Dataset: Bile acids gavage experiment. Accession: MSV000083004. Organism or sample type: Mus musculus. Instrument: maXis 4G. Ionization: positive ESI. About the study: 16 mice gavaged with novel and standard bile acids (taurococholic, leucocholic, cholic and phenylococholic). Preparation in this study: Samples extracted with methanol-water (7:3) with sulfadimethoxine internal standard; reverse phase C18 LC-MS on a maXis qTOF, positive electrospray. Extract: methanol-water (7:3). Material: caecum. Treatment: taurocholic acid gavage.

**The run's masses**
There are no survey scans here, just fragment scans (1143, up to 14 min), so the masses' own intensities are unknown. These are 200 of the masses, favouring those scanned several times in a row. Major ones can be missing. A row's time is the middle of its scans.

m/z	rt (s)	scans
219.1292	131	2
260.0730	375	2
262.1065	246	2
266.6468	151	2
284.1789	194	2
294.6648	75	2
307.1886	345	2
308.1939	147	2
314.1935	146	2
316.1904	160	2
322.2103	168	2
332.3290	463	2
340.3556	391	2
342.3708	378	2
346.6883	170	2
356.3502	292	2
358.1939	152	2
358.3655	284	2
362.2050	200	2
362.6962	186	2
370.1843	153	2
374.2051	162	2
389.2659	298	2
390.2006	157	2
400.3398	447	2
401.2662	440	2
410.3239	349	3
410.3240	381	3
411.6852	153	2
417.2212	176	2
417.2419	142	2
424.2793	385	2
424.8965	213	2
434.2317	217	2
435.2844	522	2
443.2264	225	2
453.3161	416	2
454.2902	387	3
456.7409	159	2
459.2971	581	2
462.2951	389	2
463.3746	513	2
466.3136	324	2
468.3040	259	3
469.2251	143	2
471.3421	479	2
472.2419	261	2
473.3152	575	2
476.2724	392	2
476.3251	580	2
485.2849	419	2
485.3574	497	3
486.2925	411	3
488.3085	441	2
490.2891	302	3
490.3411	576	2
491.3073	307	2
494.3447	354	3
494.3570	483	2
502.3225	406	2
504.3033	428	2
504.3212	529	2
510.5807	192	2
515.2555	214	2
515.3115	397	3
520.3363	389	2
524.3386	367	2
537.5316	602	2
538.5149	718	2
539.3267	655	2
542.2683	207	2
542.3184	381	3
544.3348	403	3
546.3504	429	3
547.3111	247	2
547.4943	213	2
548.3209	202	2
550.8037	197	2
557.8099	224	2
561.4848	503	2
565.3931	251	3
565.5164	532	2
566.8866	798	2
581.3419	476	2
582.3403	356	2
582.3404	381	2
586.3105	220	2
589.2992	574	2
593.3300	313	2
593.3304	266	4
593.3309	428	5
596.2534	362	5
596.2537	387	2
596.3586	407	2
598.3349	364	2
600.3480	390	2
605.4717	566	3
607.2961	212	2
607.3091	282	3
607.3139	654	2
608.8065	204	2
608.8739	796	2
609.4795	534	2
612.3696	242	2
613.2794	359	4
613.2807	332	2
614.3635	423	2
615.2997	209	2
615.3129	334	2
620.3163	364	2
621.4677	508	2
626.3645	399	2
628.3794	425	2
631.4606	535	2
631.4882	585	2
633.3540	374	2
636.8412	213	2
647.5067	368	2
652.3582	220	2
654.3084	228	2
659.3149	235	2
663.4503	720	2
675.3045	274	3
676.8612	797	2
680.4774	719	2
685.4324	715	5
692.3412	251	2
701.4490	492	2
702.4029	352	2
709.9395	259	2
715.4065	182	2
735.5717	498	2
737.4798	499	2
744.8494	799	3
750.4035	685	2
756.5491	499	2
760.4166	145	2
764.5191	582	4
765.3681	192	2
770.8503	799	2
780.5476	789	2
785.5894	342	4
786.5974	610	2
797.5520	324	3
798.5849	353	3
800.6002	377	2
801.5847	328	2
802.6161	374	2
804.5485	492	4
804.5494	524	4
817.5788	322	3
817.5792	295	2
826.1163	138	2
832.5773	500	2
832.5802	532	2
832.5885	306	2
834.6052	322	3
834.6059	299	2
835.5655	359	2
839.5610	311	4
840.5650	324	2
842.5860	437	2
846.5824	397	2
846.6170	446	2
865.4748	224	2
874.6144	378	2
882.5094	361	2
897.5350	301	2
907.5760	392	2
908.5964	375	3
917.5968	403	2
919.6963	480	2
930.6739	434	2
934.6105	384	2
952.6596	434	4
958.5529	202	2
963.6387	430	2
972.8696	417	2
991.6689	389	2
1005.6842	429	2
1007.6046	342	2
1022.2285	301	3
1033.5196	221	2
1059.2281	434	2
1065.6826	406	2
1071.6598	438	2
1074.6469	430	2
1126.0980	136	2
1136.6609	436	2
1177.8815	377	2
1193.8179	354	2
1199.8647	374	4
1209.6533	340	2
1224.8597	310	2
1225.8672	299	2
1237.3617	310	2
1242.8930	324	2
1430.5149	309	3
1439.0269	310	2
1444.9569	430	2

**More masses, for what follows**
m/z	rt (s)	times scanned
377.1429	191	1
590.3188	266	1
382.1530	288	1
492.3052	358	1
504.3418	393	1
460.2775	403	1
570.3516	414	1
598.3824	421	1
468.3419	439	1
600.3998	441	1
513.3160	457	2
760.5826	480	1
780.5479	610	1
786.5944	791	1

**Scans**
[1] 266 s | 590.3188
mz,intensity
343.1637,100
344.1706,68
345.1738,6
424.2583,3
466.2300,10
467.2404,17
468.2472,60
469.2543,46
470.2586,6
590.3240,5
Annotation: Tentatively the lipid LPC 22:6 (C30H50NO7P, [M+Na]+). This spectrum alone may not be enough to confirm it. Confidence 0.53.
Annotated peaks:
- 343.1637 C15H29NaO5P+
- 468.2472 C22H40NNaO6P+
- 590.3240 precursor

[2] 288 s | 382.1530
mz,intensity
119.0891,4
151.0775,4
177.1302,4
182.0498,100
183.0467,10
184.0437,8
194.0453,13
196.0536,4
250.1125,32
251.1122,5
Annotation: [M+H]+ of C16H23N5O4S, probably CSc1nc(NCC=C(C)C)c2ncn(C3OC(CO)C(O)C3O)c2n1. Confidence 0.70. Likely class: Purine nucleosides.
Chance of each structure for C16H23N5O4S [M+H]+:
- 0.70 CSc1nc(NCC=C(C)C)c2ncn(C3OC(CO)C(O)C3O)c2n1
- 0.30 not listed
Annotated peaks:
- 182.0498 C6H8N5S+
- 184.0437 C8H10NO2S+
- 194.0453 C9H8NO4+
- 196.0536 C8H10N3OS+
- 250.1125 C11H16N5S+

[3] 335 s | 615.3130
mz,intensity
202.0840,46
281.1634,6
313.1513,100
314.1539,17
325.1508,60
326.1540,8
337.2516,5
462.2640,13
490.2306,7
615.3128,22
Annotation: [M+Na]+ of C33H44N4O6, probably Urobilinogen, CCC1=C(C)C(Cc2[nH]c(Cc3[nH]c(CC4NC(=O)C(C)=C4CC)c(C)c3CCC(=O)O)c(CCC(=O)O)c2C)NC1=O. Confidence 0.71. Likely class: Tetrapyrroles and derivatives.
Chance of each structure for C33H44N4O6 [M+Na]+:
- 0.71 Urobilinogen, CCC1=C(C)C(Cc2[nH]c(Cc3[nH]c(CC4NC(=O)C(C)=C4CC)c(C)c3CCC(=O)O)c(CCC(=O)O)c2C)NC1=O
- 0.08 CCC1=C(C)C(Cc2[nH]c(Cc3[nH]c(CC4NC(=O)C(CC)=C4C)c(C)c3CCC(=O)O)c(CCC(=O)O)c2C)NC1=O
- 0.21 not listed
Annotated peaks:
- 202.0840 C10H13NNaO2+
- 281.1634 C16H22N2NaO+
- 325.1508 C14H21N4O5+
- 490.2306 C26H33N3NaO5+
- 615.3128 precursor

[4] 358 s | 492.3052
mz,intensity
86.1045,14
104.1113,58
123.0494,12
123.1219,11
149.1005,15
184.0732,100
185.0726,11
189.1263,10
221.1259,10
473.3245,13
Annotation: Probably LPC 16:2, C24H46NO7P, as [M+H]+.

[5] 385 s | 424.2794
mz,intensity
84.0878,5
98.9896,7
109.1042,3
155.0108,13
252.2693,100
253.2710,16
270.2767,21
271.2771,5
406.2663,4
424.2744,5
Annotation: Tentatively the lipid LPE O-15:1 (C20H42NO6P, [M+H]+). This scan alone may not settle the call. Confidence 0.57.
Annotated peaks:
- 155.0108 C3H8O5P+
- 252.2693 C17H34N+

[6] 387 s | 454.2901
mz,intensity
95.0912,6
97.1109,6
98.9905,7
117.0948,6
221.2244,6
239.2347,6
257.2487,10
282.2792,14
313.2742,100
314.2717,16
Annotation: Fragments are those of a lysophosphatidylethanolamine. Mass fits LPE 16:0, C21H44NO7P, as [M+H]+. Branching and the place of the chain on the backbone are not determined.
Annotated peaks:
- 257.2487 C16H33O2+
- 282.2792 C18H36NO+
- 313.2742 C19H37O3+

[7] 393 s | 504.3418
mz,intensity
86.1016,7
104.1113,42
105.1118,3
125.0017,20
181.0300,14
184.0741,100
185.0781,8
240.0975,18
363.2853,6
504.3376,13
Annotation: Tentatively the lipid LPC O-18:3 (C26H50NO6P, [M+H]+). This scan alone may not settle the call. Confidence 0.62.
Annotated peaks:
- 184.0741 C5H15NO4P+

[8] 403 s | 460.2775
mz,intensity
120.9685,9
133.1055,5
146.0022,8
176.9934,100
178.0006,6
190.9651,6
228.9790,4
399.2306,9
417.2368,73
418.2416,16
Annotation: Tentatively the lipid LPE O-16:1 (C21H44NO6P, [M+Na]+). Confidence 0.52.
Annotated peaks:
- 120.9685 C2H2O4P+
- 176.9934 C3H7NaO5P+
- 417.2368 C19H39NaO6P+ (loss of C2H5N)

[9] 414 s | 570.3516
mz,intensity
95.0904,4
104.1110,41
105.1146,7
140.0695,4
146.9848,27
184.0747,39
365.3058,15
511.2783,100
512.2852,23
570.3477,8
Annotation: Tentatively the lipid LPC 20:2 (C28H54NO7P, [M+Na]+). Confidence 0.52.
Annotated peaks:
- 146.9848 C4H4O4P+
- 365.3058 C23H41O3+
- 511.2783 C25H45NaO7P+ (loss of C3H9N)
- 570.3477 precursor

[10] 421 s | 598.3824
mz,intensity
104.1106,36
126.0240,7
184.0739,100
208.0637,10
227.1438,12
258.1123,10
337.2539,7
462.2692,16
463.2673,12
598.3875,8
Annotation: Probably LPC 24:5, C32H56NO7P, as [M+H]+. Confidence 0.77.
Annotated peaks:
- 184.0739 C5H15NO4P+
- 227.1438 C16H19O+
- 258.1123 C15H16NO3+
- 598.3875 precursor

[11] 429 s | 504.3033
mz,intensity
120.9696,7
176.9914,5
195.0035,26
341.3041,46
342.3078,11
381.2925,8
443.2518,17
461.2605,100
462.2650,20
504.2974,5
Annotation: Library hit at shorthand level: LPE 18:0 | C23H48NO7P | [M+Na]+. The spectrum gives chain length, not branching or attachment site. Class: lysophosphatidylethanolamine.
Annotated peaks:
- 120.9696 C2H2O4P+
- 195.0035 C3H9NaO6P+
- 341.3041 C21H41O3+

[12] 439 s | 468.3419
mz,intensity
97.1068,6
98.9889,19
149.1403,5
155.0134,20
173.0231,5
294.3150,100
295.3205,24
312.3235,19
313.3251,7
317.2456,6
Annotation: Tentatively the lipid LPE O-18:0 (C23H50NO6P, [M+H]+). This scan alone may not settle the call. Confidence 0.61.
Annotated peaks:
- 294.3150 C20H40N+

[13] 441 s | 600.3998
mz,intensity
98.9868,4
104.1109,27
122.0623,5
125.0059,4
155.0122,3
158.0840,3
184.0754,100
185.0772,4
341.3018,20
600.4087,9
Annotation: Tentatively the lipid LPC 24:4 (C32H58NO7P, [M+H]+). This scan alone may not settle the call. Confidence 0.58.
Annotated peaks:
- 184.0754 C12H10NO+
- 600.4087 precursor

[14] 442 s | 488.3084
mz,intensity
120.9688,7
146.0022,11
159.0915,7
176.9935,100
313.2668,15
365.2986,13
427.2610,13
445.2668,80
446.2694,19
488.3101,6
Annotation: Tentatively the lipid LPE O-18:1 (C23H48NO6P, [M+Na]+). This scan alone may not settle the call. Confidence 0.67.
Annotated peaks:
- 120.9688 C2H2O4P+
- 176.9935 C3H7NaO5P+
- 427.2610 C21H41NaO5P+ (loss of C2H7NO)
- 488.3101 precursor

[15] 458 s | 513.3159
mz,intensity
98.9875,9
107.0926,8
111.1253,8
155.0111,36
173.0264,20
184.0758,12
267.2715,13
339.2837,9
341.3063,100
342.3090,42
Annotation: Tentatively the lipid LPG 18:0 (C24H49O9P, [M+H]+). Confidence 0.57.
Annotated peaks:
- 155.0111 C3H8O5P+
- 341.3063 C21H41O3+

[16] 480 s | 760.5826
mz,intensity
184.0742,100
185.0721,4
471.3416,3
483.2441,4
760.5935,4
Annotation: Lipid: PC 34:1 (C42H82NO8P, [M+H]+).
Annotated peaks:
- 184.0742 C5H15NO4P+
- 760.5935 precursor

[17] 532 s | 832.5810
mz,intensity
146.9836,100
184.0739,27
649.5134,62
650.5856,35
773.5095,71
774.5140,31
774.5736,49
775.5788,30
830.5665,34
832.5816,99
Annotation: Tentatively the lipid PC O-38:5;O (C46H84NO8P, [M+Na]+). This scan alone may not settle the call. Confidence 0.70.
Annotated peaks:
- 146.9836 C4H4O4P+
- 773.5095 C43H75NaO8P+ (loss of C3H9N)
- 832.5816 precursor

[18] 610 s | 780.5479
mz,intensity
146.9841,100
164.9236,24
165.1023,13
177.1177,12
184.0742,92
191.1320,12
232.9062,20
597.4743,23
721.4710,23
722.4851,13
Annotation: Tentatively the lipid PC 36:5 (C44H78NO8P, [M+H]+). Confidence 0.61.
Annotated peaks:
- 146.9841 C4H4O4P+
- 184.0742 C5H15NO4P+

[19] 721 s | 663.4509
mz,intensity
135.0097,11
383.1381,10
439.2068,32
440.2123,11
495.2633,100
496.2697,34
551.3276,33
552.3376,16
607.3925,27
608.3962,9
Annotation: [M+H]+ of C42H63O4P, probably Tris(2,4-di-tert-butylphenyl)phosphate, CC(C)(C)c1ccc(OP(=O)(Oc2ccc(C(C)(C)C)cc2C(C)(C)C)Oc2ccc(C(C)(C)C)cc2C(C)(C)C)c(C(C)(C)C)c1.

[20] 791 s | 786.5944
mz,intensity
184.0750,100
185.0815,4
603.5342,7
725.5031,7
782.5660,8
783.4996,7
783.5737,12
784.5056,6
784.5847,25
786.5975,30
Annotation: PC 36:2, C44H84NO8P, [M+H]+; phosphatidylcholine by its class-specific fragments. Sum composition; the individual chains are not resolved.
Annotated peaks:
- 185.0815 C9H13O4+
- 603.5342 C39H71O4+
- 786.5975 precursor

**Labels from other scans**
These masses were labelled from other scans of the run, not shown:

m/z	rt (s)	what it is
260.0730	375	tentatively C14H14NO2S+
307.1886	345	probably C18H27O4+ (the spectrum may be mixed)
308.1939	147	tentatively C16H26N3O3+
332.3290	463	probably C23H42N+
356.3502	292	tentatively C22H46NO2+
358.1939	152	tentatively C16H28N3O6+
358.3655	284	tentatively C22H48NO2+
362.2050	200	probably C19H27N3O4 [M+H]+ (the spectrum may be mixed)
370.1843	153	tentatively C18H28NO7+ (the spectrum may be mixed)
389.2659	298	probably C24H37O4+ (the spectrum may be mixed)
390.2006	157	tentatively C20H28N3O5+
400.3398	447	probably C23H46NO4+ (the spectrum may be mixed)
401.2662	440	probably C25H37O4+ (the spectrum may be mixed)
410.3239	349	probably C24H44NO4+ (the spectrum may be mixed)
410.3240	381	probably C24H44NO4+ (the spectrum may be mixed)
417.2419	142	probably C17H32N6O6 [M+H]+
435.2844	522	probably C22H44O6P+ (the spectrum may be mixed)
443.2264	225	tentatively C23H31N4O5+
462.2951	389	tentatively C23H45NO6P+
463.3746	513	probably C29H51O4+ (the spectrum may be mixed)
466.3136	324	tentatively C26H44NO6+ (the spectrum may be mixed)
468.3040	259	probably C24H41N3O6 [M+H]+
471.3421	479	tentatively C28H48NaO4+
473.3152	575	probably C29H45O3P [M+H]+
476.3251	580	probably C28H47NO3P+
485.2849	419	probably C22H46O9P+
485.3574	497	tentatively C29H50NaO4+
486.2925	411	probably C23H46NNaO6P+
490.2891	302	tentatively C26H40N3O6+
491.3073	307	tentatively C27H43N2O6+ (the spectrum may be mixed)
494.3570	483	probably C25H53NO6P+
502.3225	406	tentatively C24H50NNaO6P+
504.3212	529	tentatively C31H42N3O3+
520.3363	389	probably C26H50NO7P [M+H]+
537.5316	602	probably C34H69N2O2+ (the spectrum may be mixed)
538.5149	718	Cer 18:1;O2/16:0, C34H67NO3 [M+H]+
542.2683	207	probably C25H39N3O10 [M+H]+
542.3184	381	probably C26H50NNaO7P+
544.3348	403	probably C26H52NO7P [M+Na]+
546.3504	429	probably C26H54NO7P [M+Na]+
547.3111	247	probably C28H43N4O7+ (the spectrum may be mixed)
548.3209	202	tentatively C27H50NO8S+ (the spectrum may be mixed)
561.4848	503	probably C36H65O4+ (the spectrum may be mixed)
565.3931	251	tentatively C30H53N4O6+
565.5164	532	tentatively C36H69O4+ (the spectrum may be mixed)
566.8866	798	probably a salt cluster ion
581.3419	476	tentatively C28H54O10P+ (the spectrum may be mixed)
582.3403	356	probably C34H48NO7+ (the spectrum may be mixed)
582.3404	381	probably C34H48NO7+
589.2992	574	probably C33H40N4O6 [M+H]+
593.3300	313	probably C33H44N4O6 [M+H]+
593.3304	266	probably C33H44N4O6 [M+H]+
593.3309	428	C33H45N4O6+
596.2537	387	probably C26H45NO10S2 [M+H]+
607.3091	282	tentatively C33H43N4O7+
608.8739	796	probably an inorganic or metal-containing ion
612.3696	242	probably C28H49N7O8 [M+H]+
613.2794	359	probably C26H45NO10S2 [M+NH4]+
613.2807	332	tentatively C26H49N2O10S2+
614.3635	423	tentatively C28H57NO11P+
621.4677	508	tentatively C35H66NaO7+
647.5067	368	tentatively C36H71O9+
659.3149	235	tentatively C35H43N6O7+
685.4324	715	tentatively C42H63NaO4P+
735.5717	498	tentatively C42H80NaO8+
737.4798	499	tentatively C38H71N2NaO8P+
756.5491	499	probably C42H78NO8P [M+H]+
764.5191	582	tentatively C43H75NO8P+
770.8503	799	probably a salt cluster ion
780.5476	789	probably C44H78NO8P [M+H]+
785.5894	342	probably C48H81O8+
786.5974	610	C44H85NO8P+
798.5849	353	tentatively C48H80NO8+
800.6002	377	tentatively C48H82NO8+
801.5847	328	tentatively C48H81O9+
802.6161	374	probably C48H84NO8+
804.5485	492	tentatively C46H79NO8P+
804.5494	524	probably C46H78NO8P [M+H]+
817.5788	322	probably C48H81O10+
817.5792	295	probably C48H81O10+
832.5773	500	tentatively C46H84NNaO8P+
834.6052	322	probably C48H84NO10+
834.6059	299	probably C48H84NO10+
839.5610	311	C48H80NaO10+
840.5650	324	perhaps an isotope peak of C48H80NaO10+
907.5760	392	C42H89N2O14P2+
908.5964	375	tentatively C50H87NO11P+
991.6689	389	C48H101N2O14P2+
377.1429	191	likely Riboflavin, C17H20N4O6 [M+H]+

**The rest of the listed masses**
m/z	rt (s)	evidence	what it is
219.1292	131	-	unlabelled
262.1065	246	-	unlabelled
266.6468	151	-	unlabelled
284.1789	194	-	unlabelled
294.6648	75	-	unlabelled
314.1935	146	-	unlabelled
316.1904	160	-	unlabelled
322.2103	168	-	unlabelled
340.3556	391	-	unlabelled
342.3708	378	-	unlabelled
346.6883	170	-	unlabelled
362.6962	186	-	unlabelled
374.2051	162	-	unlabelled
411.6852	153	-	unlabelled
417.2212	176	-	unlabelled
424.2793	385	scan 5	tentatively LPE O-15:1, C20H42NO6P [M+H]+
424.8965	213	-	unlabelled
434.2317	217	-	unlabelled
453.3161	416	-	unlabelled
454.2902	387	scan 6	LPE 16:0, C21H44NO7P [M+H]+
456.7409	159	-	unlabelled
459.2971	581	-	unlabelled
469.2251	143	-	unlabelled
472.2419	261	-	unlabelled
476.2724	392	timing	probably [M+Na]+ of the molecule that gives 454.2902 (LPE 16:0)
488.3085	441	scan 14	tentatively LPE O-18:1, C23H48NO6P [M+Na]+
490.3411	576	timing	probably [M+NH4]+ of the molecule that gives 473.3152 (C29H45O3P)
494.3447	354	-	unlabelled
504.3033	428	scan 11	putatively LPE 18:0, C23H48NO7P [M+Na]+
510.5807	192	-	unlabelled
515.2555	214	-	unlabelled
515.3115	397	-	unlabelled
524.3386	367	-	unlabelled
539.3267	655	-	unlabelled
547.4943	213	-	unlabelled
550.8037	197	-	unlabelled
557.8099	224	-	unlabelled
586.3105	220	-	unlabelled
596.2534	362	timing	probably [M+H]+ of the molecule that gives 613.2794 (C26H45NO10S2)
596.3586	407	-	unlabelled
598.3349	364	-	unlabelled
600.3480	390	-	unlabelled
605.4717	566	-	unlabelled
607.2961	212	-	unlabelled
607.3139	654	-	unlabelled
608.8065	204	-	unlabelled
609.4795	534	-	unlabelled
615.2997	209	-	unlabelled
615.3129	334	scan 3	likely Urobilinogen, C33H44N4O6 [M+Na]+
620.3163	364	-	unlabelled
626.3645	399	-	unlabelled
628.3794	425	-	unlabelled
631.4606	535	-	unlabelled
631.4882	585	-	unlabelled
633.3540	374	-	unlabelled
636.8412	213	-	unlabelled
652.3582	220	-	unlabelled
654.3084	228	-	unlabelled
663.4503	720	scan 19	likely Tris(2,4-di-tert-butylphenyl)phosphate, C42H63O4P [M+H]+, usually a lab contaminant
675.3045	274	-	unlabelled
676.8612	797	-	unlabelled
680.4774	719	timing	probably [M+NH4]+ of the molecule that gives 663.4503 (likely Tris(2,4-di-tert-butylphenyl)phosphate), usually a lab contaminant
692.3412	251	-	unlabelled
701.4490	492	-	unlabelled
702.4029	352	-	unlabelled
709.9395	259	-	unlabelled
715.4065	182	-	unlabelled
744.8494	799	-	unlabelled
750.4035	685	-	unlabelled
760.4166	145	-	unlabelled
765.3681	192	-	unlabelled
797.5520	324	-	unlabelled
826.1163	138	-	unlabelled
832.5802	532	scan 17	tentatively PC O-38:5;O, C46H84NO8P [M+Na]+
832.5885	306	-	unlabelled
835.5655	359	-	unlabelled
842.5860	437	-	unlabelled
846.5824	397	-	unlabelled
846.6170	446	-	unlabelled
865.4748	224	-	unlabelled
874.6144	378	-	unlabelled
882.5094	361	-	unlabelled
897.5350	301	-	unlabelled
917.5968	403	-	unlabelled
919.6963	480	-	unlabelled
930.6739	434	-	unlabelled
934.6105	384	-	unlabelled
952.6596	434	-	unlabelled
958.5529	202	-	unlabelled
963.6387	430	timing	probably [2M+H]+ of the molecule that gives 504.3033 (putatively LPE 18:0)
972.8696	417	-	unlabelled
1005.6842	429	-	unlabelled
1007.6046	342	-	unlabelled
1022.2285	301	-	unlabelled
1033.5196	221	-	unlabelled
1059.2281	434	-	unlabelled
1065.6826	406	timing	probably [2M+Na]+ of the molecule that gives 544.3348 (C26H52NO7P)
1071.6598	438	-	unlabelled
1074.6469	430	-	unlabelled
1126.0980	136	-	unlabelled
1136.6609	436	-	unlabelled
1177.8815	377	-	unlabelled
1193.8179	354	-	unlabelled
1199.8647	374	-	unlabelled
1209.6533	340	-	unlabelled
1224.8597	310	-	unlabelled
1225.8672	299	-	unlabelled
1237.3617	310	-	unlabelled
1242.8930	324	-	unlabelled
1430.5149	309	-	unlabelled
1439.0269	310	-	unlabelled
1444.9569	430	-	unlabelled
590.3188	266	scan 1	tentatively LPC 22:6, C30H50NO7P [M+Na]+
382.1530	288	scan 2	likely CSc1nc(NCC=C(C)C)c2ncn(C3OC(CO)C(O)C3O)c2n1, C16H23N5O4S [M+H]+
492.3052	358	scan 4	likely LPC 16:2, C24H46NO7P [M+H]+
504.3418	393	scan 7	tentatively LPC O-18:3, C26H50NO6P [M+H]+
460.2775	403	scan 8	tentatively LPE O-16:1, C21H44NO6P [M+Na]+
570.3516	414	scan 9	tentatively LPC 20:2, C28H54NO7P [M+Na]+
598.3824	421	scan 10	likely LPC 24:5, C32H56NO7P [M+H]+
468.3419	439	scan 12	tentatively LPE O-18:0, C23H50NO6P [M+H]+
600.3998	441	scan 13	tentatively LPC 24:4, C32H58NO7P [M+H]+
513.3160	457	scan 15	tentatively LPG 18:0, C24H49O9P [M+H]+
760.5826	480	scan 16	PC 34:1, C42H82NO8P [M+H]+
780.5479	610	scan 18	tentatively PC 36:5, C44H78NO8P [M+H]+
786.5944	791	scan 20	PC 36:2, C44H84NO8P [M+H]+

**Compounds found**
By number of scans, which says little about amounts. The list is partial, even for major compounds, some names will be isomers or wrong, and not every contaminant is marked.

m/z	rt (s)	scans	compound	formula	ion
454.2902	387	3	LPE 16:0	C21H44NO7P	[M+H]+
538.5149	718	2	Cer 18:1;O2/16:0	C34H67NO3	[M+H]+
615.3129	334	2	likely Urobilinogen	C33H44N4O6	[M+Na]+
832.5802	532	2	tentatively PC O-38:5;O	C46H84NO8P	[M+Na]+
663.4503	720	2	likely Tris(2,4-di-tert-butylphenyl)phosphate, usually a lab contaminant	C42H63O4P	[M+H]+
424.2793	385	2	tentatively LPE O-15:1	C20H42NO6P	[M+H]+
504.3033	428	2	putatively LPE 18:0	C23H48NO7P	[M+Na]+
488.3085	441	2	tentatively LPE O-18:1	C23H48NO6P	[M+Na]+
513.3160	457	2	tentatively LPG 18:0	C24H49O9P	[M+H]+
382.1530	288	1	likely CSc1nc(NCC=C(C)C)c2ncn(C3OC(CO)C(O)C3O)c2n1	C16H23N5O4S	[M+H]+
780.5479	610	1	tentatively PC 36:5	C44H78NO8P	[M+H]+
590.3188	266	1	tentatively LPC 22:6	C30H50NO7P	[M+Na]+
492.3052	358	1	likely LPC 16:2	C24H46NO7P	[M+H]+
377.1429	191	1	likely Riboflavin	C17H20N4O6	[M+H]+
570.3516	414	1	tentatively LPC 20:2	C28H54NO7P	[M+Na]+
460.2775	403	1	tentatively LPE O-16:1	C21H44NO6P	[M+Na]+
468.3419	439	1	tentatively LPE O-18:0	C23H50NO6P	[M+H]+
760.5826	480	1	PC 34:1	C42H82NO8P	[M+H]+
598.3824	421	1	likely LPC 24:5	C32H56NO7P	[M+H]+
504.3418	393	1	tentatively LPC O-18:3	C26H50NO6P	[M+H]+
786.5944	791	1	PC 36:2	C44H84NO8P	[M+H]+
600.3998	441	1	tentatively LPC 24:4	C32H58NO7P	[M+H]+